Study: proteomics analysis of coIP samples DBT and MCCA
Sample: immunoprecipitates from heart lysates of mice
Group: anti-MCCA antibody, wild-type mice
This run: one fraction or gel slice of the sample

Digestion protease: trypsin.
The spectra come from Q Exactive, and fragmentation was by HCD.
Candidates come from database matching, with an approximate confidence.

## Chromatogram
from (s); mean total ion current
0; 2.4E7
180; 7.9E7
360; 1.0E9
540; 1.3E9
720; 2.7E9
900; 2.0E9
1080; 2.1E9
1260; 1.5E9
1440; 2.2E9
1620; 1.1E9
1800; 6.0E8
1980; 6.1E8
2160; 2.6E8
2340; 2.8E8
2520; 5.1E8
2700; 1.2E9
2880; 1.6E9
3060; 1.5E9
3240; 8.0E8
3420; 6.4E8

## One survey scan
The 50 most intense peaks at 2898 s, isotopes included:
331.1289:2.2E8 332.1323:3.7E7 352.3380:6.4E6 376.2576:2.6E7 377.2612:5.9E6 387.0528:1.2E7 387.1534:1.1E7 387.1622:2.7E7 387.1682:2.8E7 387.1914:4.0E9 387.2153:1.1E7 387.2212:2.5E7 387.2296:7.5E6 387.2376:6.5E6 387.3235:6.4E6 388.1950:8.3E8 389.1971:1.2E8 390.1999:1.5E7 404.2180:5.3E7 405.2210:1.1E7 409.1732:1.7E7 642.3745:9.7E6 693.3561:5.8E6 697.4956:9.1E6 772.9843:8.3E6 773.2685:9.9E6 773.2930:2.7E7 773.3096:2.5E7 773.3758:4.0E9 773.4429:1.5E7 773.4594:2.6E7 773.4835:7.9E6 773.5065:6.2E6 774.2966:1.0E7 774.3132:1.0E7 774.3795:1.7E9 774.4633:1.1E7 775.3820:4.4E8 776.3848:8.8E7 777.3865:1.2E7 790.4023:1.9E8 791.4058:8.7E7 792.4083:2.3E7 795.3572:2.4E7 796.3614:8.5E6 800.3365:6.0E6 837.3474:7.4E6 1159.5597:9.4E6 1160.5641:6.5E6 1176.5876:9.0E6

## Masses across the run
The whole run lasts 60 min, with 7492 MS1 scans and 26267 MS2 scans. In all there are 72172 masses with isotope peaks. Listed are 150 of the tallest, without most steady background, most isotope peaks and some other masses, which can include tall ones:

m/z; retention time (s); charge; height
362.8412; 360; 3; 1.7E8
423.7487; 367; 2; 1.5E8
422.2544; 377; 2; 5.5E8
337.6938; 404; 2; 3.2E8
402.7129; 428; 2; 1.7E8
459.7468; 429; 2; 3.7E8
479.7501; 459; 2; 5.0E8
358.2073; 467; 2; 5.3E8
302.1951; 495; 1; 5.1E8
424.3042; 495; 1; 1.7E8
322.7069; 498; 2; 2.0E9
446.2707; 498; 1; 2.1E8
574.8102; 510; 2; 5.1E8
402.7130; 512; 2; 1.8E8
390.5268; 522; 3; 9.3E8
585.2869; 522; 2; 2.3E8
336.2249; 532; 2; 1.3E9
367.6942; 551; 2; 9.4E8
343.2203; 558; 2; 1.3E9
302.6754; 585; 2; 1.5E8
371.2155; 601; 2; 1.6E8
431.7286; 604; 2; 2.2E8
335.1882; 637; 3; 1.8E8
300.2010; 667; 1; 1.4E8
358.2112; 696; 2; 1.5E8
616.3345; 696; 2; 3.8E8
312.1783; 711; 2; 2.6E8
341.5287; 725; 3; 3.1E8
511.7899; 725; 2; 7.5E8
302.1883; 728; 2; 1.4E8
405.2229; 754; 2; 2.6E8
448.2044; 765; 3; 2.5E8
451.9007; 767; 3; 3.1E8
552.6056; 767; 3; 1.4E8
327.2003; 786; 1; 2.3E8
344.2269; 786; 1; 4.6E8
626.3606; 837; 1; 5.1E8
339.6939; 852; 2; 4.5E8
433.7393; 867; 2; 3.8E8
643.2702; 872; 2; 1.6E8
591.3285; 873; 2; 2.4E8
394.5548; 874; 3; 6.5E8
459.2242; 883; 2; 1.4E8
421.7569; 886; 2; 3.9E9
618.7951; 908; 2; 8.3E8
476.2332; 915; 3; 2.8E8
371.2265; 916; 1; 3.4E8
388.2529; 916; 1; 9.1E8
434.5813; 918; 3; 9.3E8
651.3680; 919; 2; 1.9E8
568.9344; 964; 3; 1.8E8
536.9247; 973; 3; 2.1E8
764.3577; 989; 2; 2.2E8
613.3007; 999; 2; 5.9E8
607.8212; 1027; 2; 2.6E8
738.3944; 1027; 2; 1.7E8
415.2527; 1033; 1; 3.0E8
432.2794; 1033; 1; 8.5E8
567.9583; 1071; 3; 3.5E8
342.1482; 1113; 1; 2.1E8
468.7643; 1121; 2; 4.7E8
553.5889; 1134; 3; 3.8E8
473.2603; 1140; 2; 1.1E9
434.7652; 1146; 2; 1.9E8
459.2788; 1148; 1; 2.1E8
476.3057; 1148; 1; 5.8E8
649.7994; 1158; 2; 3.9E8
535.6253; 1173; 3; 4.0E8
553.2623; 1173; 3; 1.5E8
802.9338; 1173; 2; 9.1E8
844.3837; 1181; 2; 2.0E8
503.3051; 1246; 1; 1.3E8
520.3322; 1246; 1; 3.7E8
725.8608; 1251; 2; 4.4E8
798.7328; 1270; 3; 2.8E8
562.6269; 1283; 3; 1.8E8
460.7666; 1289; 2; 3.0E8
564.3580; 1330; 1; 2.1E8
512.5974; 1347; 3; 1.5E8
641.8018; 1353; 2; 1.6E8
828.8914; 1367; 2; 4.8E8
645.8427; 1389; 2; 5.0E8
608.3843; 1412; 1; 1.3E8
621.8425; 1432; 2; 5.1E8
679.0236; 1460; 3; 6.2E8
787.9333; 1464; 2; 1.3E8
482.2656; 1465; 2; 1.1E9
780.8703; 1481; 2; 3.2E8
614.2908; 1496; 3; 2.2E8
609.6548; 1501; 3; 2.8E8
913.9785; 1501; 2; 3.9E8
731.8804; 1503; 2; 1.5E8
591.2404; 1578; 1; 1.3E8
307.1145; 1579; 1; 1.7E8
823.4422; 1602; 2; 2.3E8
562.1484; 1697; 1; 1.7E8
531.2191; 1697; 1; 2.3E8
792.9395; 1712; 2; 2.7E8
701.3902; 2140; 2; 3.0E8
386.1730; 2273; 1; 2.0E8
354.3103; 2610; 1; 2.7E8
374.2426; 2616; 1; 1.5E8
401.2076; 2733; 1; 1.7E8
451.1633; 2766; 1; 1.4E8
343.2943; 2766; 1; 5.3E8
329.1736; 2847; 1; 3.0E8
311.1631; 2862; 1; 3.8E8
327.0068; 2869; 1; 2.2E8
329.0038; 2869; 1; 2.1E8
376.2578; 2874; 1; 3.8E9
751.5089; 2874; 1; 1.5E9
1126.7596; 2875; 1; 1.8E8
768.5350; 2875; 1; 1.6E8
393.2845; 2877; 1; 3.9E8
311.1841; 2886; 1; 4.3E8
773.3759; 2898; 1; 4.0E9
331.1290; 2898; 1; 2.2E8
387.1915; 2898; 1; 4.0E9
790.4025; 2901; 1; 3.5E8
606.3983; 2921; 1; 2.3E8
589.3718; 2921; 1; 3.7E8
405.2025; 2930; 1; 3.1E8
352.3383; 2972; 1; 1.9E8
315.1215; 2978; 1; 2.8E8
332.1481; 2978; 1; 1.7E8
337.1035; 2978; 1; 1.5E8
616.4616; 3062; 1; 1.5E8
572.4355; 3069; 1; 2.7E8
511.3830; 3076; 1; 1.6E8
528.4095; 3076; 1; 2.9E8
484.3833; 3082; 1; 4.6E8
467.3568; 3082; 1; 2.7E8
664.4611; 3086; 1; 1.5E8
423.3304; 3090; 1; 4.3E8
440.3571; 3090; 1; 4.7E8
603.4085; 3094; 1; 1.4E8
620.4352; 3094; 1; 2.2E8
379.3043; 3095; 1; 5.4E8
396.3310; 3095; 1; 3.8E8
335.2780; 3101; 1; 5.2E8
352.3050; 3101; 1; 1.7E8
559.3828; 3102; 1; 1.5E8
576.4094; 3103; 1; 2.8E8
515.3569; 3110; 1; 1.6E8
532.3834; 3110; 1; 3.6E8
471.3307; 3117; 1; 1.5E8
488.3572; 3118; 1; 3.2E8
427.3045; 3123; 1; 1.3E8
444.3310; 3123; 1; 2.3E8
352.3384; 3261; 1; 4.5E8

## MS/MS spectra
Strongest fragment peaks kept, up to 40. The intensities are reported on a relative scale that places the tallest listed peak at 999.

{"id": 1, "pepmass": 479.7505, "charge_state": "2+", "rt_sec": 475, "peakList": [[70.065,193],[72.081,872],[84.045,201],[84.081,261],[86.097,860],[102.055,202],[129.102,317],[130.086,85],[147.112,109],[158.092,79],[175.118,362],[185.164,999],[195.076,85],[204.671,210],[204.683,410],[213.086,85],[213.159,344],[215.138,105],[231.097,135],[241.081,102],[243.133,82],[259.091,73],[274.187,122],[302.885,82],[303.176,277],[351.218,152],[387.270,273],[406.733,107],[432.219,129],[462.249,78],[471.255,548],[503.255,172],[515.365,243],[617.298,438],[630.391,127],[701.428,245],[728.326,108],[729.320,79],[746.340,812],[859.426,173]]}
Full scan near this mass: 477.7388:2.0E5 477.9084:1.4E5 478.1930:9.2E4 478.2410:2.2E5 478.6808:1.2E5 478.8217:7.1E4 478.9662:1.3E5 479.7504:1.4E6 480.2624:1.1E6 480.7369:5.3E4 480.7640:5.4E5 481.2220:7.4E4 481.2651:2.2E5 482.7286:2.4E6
Sequence: VLENAEGAR (99%)
Protein: Stress-70 protein, mitochondrial (Hspa9, P38647)
Peak annotations:
72.081 → immonium V
84.045 → immonium E-H2O
86.097 → immonium L/I
102.055 → immonium E
158.092 → y1-NH3
175.118 → y1
185.164 → a2
213.159 → b2
215.138 → internal LE-CO
243.133 → internal LE
303.176 → y3
432.219 → y4
503.255 → y5
617.298 → y6
728.326 → y7-H2O
729.320 → y7-NH3
746.340 → y7
859.426 → y8

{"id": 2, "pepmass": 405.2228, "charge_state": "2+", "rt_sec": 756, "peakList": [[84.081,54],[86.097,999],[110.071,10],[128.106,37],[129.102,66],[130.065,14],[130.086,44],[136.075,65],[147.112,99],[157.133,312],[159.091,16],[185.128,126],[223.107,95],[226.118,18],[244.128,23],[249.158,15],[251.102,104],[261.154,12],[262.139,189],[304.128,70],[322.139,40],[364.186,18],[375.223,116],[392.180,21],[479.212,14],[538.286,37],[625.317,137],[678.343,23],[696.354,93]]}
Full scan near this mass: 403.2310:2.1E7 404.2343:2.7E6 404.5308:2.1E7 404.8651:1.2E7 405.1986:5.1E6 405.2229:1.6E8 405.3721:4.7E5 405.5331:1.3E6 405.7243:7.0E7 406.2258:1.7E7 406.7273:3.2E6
Sequence: LASYLDK (99%)
Protein: Keratin, type I cytoskeletal 10 (KRT10, P13645, Homo sapiens) (or a close relative), a common contaminant
Peak annotations:
84.081 → immonium K-NH3
86.097 → immonium L/I
129.102 → y1-H2O
130.086 → y1-NH3
136.075 → immonium Y
147.112 → y1
157.133 → a2
185.128 → b2
223.107 → internal SY-CO
244.128 → y2-H2O
251.102 → internal SY
262.139 → y2
304.128 → internal ASY-H2O
322.139 → internal ASY
364.186 → internal SYL
375.223 → y3
392.180 → internal YLD
479.212 → internal SYLD
538.286 → y4
625.317 → y5
678.343 → y6-H2O
696.354 → y6

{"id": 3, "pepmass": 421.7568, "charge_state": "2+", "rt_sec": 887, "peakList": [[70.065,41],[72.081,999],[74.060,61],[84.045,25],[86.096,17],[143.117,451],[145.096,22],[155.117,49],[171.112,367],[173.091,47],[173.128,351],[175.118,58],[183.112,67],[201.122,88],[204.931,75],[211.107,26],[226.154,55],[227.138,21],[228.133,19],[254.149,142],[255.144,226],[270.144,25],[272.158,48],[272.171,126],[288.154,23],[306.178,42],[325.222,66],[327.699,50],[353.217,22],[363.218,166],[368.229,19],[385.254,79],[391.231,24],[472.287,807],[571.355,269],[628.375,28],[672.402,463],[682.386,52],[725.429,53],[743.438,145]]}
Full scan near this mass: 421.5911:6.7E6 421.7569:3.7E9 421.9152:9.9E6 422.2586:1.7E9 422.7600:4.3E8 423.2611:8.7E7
Sequence: VATVSLPR (99%)
Protein: Trypsin (P00761, Sus scrofa), a common contaminant
Peak annotations:
70.065 → immonium P
72.081 → immonium V
74.060 → immonium T
86.096 → immonium L/I
143.117 → a2
145.096 → internal AT-CO
171.112 → b2
173.091 → internal AT
173.128 → internal TV-CO
175.118 → y1
183.112 → internal TV-H2O
201.122 → internal TV
228.133 → y4-NH3(2+)
254.149 → b3-H2O
255.144 → y2-NH3
270.144 → internal TVS-H2O
272.158 → b3
272.171 → y2
288.154 → internal TVS
327.699 → y6-H2O(2+)
353.217 → b4-H2O
363.218 → y7-H2O(2+)
368.229 → y3-NH3
385.254 → y3
472.287 → y4
672.402 → y6
725.429 → y7-H2O
743.438 → y7

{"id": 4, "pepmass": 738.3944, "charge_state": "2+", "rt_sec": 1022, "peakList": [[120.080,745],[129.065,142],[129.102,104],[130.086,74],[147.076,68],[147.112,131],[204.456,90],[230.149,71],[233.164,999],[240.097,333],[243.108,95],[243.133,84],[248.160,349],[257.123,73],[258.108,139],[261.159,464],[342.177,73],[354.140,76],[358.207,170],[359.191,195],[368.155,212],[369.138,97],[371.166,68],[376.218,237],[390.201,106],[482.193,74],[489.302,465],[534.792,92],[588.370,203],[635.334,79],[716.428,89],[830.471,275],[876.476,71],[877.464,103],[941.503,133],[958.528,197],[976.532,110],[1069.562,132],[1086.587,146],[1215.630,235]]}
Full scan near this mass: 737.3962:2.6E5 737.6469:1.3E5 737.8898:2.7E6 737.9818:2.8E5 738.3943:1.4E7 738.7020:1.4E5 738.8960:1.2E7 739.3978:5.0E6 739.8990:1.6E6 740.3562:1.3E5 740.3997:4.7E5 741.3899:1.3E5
Sequence: FLEQQNQVLQTK (99%)
Protein: Keratin, type II cytoskeletal 1 (KRT1, P04264, Homo sapiens) (or a close relative), a common contaminant
Peak annotations:
120.080 → immonium F
129.102 → y1-H2O
130.086 → y1-NH3
147.112 → y1
230.149 → y2-H2O
233.164 → a2
240.097 → internal EQ-H2O
243.108 → internal QN
243.133 → internal LE
248.160 → y2
257.123 → internal QQ
258.108 → internal EQ
261.159 → b2
342.177 → internal NQV
358.207 → y3-H2O
359.191 → y3-NH3
371.166 → internal QQN
376.218 → y3
390.201 → b3
489.302 → y4
534.792 → y9-H2O(2+)
588.370 → y5
716.428 → y6
830.471 → y7
941.503 → y8-NH3
958.528 → y8
1069.562 → y9-NH3
1086.587 → y9
1215.630 → y10

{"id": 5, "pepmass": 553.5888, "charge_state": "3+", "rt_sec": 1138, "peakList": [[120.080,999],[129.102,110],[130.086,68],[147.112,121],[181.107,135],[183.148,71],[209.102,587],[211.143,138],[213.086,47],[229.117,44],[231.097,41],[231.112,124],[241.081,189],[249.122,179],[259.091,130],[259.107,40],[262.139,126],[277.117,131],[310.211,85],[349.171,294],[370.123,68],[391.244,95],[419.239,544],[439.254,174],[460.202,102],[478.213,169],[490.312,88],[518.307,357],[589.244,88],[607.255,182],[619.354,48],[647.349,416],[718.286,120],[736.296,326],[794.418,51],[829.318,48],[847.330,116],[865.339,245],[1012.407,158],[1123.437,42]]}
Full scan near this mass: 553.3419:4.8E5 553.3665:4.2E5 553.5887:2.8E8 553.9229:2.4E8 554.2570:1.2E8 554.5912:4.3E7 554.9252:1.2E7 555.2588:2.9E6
Sequence: HAPLVEFEEEESDK (99%)
Protein: Methylcrotonoyl-CoA carboxylase subunit alpha, mitochondrial (Mccc1, Q99MR8)
Peak annotations:
120.080 → immonium F
129.102 → y1-H2O
130.086 → y1-NH3
147.112 → y1
181.107 → a2
183.148 → internal PL-CO
209.102 → b2
211.143 → internal PL
229.117 → internal VE
231.097 → y4-NH3(2+)
241.081 → internal EE-H2O
249.122 → internal EF-CO
259.091 → internal EE
259.107 → internal EF-H2O
262.139 → y2
277.117 → internal EF
310.211 → internal PLV
349.171 → y3
391.244 → a4
419.239 → b4
439.254 → internal PLVE
460.202 → y4-H2O
478.213 → y4
490.312 → a5
518.307 → b5
589.244 → y5-H2O
607.255 → y5
619.354 → a6
647.349 → b6
718.286 → y6-H2O
736.296 → y6
794.418 → b7
847.330 → y7-H2O
865.339 → y7
1012.407 → y8
1123.437 → y9-H2O

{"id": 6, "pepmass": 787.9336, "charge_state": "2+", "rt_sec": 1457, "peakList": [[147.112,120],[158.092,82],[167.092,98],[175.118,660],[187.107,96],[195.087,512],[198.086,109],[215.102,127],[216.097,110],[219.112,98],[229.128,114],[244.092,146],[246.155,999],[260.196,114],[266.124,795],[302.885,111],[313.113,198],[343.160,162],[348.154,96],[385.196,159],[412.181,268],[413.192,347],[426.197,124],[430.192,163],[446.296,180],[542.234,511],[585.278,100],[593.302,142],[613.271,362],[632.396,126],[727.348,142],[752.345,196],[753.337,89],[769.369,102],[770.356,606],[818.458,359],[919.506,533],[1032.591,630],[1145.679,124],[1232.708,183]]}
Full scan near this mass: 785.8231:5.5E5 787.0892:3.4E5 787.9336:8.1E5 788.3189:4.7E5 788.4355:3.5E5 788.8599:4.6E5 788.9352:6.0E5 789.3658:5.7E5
Sequence: VDQSILTGESVSVIK (99%)
Protein: Sarcoplasmic/endoplasmic reticulum calcium ATPase 2 (Atp2a2, O55143) (or a close relative)
Peak annotations:
147.112 → y1
187.107 → a2
215.102 → b2
260.196 → y2
343.160 → b3
412.181 → b4-H2O
430.192 → b4
446.296 → y4
632.396 → y6
818.458 → y8
919.506 → y9
1032.591 → y10
1145.679 → y11
1232.708 → y12

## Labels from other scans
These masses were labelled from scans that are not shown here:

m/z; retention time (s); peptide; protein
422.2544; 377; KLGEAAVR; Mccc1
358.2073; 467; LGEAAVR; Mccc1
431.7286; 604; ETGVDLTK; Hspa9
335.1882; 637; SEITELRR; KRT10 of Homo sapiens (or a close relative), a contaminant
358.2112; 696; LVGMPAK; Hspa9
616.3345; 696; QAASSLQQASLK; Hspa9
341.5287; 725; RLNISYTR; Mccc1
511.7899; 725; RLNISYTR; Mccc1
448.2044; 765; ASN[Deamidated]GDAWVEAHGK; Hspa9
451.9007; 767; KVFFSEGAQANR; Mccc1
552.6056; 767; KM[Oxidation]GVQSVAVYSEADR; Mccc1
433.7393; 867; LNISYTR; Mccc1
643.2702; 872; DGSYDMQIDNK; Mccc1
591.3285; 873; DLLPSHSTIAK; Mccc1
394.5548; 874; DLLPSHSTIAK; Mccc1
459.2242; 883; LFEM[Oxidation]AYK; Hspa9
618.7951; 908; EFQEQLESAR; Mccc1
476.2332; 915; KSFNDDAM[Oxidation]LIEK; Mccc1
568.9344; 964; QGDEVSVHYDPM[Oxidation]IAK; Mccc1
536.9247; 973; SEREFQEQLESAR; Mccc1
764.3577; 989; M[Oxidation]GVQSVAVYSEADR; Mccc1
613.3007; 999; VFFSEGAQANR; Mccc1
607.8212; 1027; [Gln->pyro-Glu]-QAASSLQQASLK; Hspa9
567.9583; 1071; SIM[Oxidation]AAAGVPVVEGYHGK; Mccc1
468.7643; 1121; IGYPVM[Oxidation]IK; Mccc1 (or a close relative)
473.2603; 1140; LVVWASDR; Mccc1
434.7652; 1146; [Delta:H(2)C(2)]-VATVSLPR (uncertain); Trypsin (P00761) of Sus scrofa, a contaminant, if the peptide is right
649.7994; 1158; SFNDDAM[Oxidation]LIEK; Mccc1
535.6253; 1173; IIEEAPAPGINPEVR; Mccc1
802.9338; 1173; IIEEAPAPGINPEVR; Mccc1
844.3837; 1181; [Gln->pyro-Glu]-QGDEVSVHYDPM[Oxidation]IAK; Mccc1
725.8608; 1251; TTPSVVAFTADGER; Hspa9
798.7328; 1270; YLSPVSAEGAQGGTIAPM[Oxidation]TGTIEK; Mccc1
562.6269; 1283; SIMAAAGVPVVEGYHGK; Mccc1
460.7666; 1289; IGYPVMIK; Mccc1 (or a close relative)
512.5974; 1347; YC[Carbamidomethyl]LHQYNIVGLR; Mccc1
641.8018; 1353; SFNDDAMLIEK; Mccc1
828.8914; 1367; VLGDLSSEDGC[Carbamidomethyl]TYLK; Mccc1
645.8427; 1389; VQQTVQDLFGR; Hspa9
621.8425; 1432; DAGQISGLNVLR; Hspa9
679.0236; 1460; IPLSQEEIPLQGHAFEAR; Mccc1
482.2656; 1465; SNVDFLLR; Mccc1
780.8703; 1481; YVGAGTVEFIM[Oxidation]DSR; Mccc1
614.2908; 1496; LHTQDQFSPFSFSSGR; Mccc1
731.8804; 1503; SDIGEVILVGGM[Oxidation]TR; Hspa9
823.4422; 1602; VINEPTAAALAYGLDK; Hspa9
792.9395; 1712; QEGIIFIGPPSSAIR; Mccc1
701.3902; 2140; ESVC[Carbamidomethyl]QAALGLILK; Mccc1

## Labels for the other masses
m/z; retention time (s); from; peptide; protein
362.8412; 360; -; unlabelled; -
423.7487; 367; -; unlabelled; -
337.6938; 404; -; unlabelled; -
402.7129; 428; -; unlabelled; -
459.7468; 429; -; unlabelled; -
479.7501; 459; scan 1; VLENAEGAR; Hspa9
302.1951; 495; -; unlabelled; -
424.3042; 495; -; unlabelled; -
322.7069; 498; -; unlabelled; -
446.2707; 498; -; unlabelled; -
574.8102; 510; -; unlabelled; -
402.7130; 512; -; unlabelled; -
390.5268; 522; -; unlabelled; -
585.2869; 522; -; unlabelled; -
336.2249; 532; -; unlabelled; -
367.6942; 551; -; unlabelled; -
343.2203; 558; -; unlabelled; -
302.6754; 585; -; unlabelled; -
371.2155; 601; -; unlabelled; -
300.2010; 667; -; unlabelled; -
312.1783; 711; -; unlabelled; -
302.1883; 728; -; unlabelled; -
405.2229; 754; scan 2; LASYLDK; KRT10 of Homo sapiens (or a close relative), a contaminant
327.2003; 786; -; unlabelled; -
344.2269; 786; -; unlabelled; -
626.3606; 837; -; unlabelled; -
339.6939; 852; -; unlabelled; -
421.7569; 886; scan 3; VATVSLPR; Trypsin (P00761) of Sus scrofa, a contaminant
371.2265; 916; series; likely a PEG-type polymer or detergent, one of a series with steps of C2H4O; -
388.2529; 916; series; likely a PEG-type polymer or detergent, one of a series with steps of C2H4O; -
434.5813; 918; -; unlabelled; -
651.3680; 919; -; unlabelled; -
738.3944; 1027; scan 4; FLEQQNQVLQTK; KRT1 of Homo sapiens (or a close relative), a contaminant
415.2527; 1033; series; likely a PEG-type polymer or detergent, one of a series with steps of C2H4O; -
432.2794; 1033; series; likely a PEG-type polymer or detergent, one of a series with steps of C2H4O; -
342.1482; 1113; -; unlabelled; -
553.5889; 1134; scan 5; HAPLVEFEEEESDK; Mccc1
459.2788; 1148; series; likely a PEG-type polymer or detergent, one of a series with steps of C2H4O; -
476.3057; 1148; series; likely a PEG-type polymer or detergent, one of a series with steps of C2H4O; -
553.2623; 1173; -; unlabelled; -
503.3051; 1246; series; likely a PEG-type polymer or detergent, one of a series with steps of C2H4O; -
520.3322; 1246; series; likely a PEG-type polymer or detergent, one of a series with steps of C2H4O; -
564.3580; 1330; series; likely a PEG-type polymer or detergent, one of a series with steps of C2H4O; -
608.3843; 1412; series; likely a PEG-type polymer or detergent, one of a series with steps of C2H4O; -
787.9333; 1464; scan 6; VDQSILTGESVSVIK; Atp2a2 (or a close relative)
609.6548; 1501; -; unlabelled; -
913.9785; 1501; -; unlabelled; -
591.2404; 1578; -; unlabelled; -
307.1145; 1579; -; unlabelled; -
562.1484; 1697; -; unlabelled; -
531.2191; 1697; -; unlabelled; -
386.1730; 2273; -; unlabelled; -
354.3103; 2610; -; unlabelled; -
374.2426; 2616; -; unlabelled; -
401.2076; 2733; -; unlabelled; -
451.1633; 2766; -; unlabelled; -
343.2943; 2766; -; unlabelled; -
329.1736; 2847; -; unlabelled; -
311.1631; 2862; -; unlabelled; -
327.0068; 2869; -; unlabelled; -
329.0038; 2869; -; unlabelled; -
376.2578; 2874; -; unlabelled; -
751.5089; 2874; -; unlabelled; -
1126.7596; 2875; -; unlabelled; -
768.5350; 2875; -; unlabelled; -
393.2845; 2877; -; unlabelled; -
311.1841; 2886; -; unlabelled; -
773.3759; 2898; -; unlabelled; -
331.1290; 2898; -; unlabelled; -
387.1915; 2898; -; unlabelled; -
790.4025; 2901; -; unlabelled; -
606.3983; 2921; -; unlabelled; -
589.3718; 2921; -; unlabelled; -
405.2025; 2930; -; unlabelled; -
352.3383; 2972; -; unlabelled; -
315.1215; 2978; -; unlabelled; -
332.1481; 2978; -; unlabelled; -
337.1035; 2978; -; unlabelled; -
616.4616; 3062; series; likely a PEG-type polymer or detergent, one of a series with steps of C2H4O; -
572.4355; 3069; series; likely a PEG-type polymer or detergent, one of a series with steps of C2H4O; -
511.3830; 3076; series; likely a PEG-type polymer or detergent, one of a series with steps of C2H4O; -
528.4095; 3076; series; likely a PEG-type polymer or detergent, one of a series with steps of C2H4O; -
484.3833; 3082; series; likely a PEG-type polymer or detergent, one of a series with steps of C2H4O; -
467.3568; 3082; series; likely a PEG-type polymer or detergent, one of a series with steps of C2H4O; -
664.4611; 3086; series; likely a PEG-type polymer or detergent, one of a series with steps of C2H4O; -
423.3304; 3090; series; likely a PEG-type polymer or detergent, one of a series with steps of C2H4O; -
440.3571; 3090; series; likely a PEG-type polymer or detergent, one of a series with steps of C2H4O; -
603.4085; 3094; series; likely a PEG-type polymer or detergent, one of a series with steps of C2H4O; -
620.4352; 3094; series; likely a PEG-type polymer or detergent, one of a series with steps of C2H4O; -
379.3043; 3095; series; likely a PEG-type polymer or detergent, one of a series with steps of C2H4O; -
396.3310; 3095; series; likely a PEG-type polymer or detergent, one of a series with steps of C2H4O; -
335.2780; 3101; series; likely a PEG-type polymer or detergent, one of a series with steps of C2H4O; -
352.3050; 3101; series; likely a PEG-type polymer or detergent, one of a series with steps of C2H4O; -
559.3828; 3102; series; likely a PEG-type polymer or detergent, one of a series with steps of C2H4O; -
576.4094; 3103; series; likely a PEG-type polymer or detergent, one of a series with steps of C2H4O; -
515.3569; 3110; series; likely a PEG-type polymer or detergent, one of a series with steps of C2H4O; -
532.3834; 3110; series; likely a PEG-type polymer or detergent, one of a series with steps of C2H4O; -
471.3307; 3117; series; likely a PEG-type polymer or detergent, one of a series with steps of C2H4O; -
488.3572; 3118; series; likely a PEG-type polymer or detergent, one of a series with steps of C2H4O; -
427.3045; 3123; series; likely a PEG-type polymer or detergent, one of a series with steps of C2H4O; -
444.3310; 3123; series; likely a PEG-type polymer or detergent, one of a series with steps of C2H4O; -
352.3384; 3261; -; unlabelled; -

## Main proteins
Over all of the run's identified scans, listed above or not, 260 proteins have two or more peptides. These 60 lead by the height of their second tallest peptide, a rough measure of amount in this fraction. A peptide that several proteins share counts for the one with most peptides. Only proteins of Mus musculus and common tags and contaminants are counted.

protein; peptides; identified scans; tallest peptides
Methylcrotonoyl-CoA carboxylase subunit alpha, mitochondrial (Mccc1, Q99MR8); 93; 700; 1.1E9 1.1E9 9.1E8
Stress-70 protein, mitochondrial (Hspa9, P38647); 76; 442; 5.1E8 5.0E8 5.0E8
Keratin, type II cytoskeletal 1 (KRT1, P04264, Homo sapiens), a common contaminant; 49; 138; 1.9E8 1.8E8 1.7E8
Keratin, type I cytoskeletal 10 (KRT10, P13645, Homo sapiens), a common contaminant; 34; 88; 2.6E8 1.8E8 1.7E8
Sarcoplasmic/endoplasmic reticulum calcium ATPase 2 (Atp2a2, O55143); 60; 205; 1.3E8 1.1E8 1.1E8
ADP/ATP translocase 1 (Slc25a4, P48962); 20; 42; 1.0E8 9.4E7 7.3E7
Trifunctional enzyme subunit alpha, mitochondrial (Hadha, Q8BMS1); 36; 89; 9.7E7 8.2E7 7.5E7
Immunoglobulin heavy constant gamma 2A (Ighg2a, P01865) (or a close relative); 11; 49; 1.1E8 8.2E7 3.9E7
Myosin-6 (Myh6, Q02566); 120; 267; 1.7E8 7.4E7 7.4E7
Glycogen phosphorylase, muscle form (Pygm, Q9WUB3); 58; 108; 1.1E8 6.9E7 5.1E7
Heterogeneous nuclear ribonucleoprotein U (Hnrnpu, Q8VEK3); 32; 62; 7.2E7 6.9E7 5.3E7
Keratin, type II cytoskeletal 2 epidermal (KRT2, P35908, Homo sapiens), a common contaminant; 40; 78; 9.9E7 6.6E7 6.6E7
ATP synthase F(1) complex subunit alpha, mitochondrial (Atp5f1a, Q03265); 29; 67; 7.0E7 6.2E7 4.9E7
Heat shock cognate 71 kDa protein (Hspa8, P63017); 32; 67; 7.1E7 5.7E7 5.1E7
Endoplasmic reticulum chaperone BiP (Hspa5, P20029); 41; 84; 7.3E7 4.6E7 3.3E7
ATP-dependent 6-phosphofructokinase, muscle type (Pfkm, P47857); 31; 54; 5.3E7 4.4E7 3.3E7
Alpha-actinin-2 (Actn2, Q9JI91); 52; 113; 4.7E7 4.1E7 3.5E7
Albumin (ALB, P02769, Bos taurus), a common contaminant; 33; 56; 4.4E7 4.1E7 3.5E7
Aconitate hydratase, mitochondrial (Aco2, Q99KI0); 35; 72; 4.1E7 3.6E7 3.4E7
Carnitine O-palmitoyltransferase 1, muscle isoform (Cpt1b, Q924X2); 31; 65; 8.3E7 3.6E7 3.5E7
Glycogen phosphorylase, brain form (Pygb, Q8CI94); 38; 67; 4.1E7 3.3E7 2.8E7
Keratin, type I cytoskeletal 9 (KRT9, P35527, Homo sapiens), a common contaminant; 29; 63; 7.2E7 3.1E7 3.1E7
Actin, alpha cardiac muscle 1 (Actc1, P68033) (or a close relative); 13; 24; 4.0E7 2.8E7 2.1E7
Trypsin (P00761, Sus scrofa), a common contaminant; 9; 60; 3.9E9 2.6E7 1.8E7
MICOS complex subunit Mic60 (Immt, Q8CAQ8); 46; 71; 2.4E7 2.4E7 2.0E7
Isocitrate dehydrogenase [NADP], mitochondrial (Idh2, P54071); 19; 34; 2.7E7 2.4E7 2.0E7
Polyadenylate-binding protein (Pabpc4, Q6PHQ9); 18; 30; 3.2E7 2.3E7 1.9E7
ATP synthase F(1) complex catalytic subunit beta, mitochondrial (Atp5f1b, P56480); 26; 52; 2.3E7 2.0E7 1.7E7
Immunoglobulin heavy constant mu (Ighm, P01872); 16; 20; 2.1E7 2.0E7 1.7E7
Glyceraldehyde-3-phosphate dehydrogenase (Gapdh, P16858); 11; 18; 3.0E7 2.0E7 1.8E7
LIM domain-binding protein 3 (Ldb3, Q9JKS4); 18; 33; 2.0E7 1.8E7 1.3E7
ATP-dependent RNA helicase DDX3Y (Ddx3y, Q62095); 31; 49; 1.8E7 1.7E7 1.2E7
Alpha-2-macroglobulin (A2M, Q7SIH1, Bos taurus), a common contaminant; 44; 65; 1.6E7 1.6E7 1.2E7
Interleukin enhancer-binding factor 3 (Ilf3, Q9Z1X4); 20; 27; 2.2E7 1.6E7 1.4E7
Heterogeneous nuclear ribonucleoprotein U-like protein 1 (Hnrnpul1, Q8VDM6); 20; 31; 1.7E7 1.5E7 1.2E7
Glycogen [starch] synthase, muscle (Gys1, Q9Z1E4); 21; 25; 2.2E7 1.5E7 9.3E6
Alpha-1-antiproteinase (SERPINA1, P34955, Bos taurus), a common contaminant; 13; 14; 1.3E7 1.3E7 9.1E6
3-ketoacyl-CoA thiolase, mitochondrial (Acaa2, Q8BWT1); 16; 27; 1.6E7 1.2E7 9.7E6
Igk protein (Igk, Q58EU8); 9; 18; 3.8E7 1.2E7 7.2E6
Medium-chain specific acyl-CoA dehydrogenase, mitochondrial (Acadm, P45952); 10; 12; 1.5E7 1.2E7 9.3E6
Methylcrotonoyl-CoA carboxylase beta chain, mitochondrial (Mccc2, Q3ULD5); 25; 43; 2.0E7 1.1E7 7.7E6
Long-chain-fatty-acid--CoA ligase 1 (Acsl1, P41216); 29; 34; 1.1E7 1.1E7 9.5E6
Keratin, type I cytoskeletal 14 (KRT14, P02533, Homo sapiens), a common contaminant; 22; 27; 1.3E7 1.1E7 1.0E7
Keratin, type II cytoskeletal 5 (KRT5, P13647, Homo sapiens), a common contaminant; 21; 26; 1.4E7 1.1E7 8.0E6
BAG family molecular chaperone regulator 3 (Bag3, Q9JLV1); 17; 21; 1.5E7 1.1E7 6.5E6
ATP-dependent RNA helicase DDX1 (Ddx1, Q91VR5); 19; 20; 1.3E7 1.1E7 8.4E6
Heterogeneous nuclear ribonucleoprotein Q (Syncrip, Q7TMK9); 13; 15; 1.3E7 1.1E7 4.4E6
Protein argonaute-2 (Ago2, Q8CJG0); 34; 46; 2.8E7 1.0E7 9.7E6
Plakophilin-2 (Pkp2, Q9CQ73); 31; 36; 1.0E7 9.9E6 8.9E6
Sodium/potassium-transporting ATPase subunit alpha-1 (Atp1a1, Q8VDN2); 28; 32; 1.0E7 9.6E6 6.9E6
Protein transport protein Sec23A (Sec23a, Q01405); 23; 35; 1.4E7 9.0E6 6.3E6
Polyadenylate-binding protein 1 (Pabpc1, P29341); 25; 31; 1.0E7 8.7E6 7.8E6
Heat shock protein HSP 90-beta (Hsp90ab1, P11499); 15; 19; 9.2E6 8.6E6 7.2E6
2-oxoglutarate dehydrogenase complex component E1 (Ogdh, Q60597); 29; 36; 1.1E7 8.2E6 6.0E6
RNA-binding protein EWS (Ewsr1, Q61545); 12; 31; 7.2E7 8.0E6 6.9E6
Alpha-2-HS-glycoprotein (AHSG, P12763, Bos taurus), a common contaminant; 7; 13; 1.0E7 8.0E6 5.7E6
ATP synthase F(1) complex subunit gamma, mitochondrial (Atp5f1c, Q91VR2); 10; 19; 8.7E6 7.9E6 6.2E6
Sarcalumenin (Srl, Q7TQ48); 14; 19; 8.8E6 7.8E6 5.0E6
Mitochondrial inner membrane m-AAA protease component AFG3L2 (Afg3l2, Q8JZQ2); 18; 21; 7.6E6 7.5E6 5.7E6
Electrogenic aspartate/glutamate antiporter SLC25A13, mitochondrial (Slc25a13, Q9QXX4); 18; 19; 7.8E6 7.1E6 4.3E6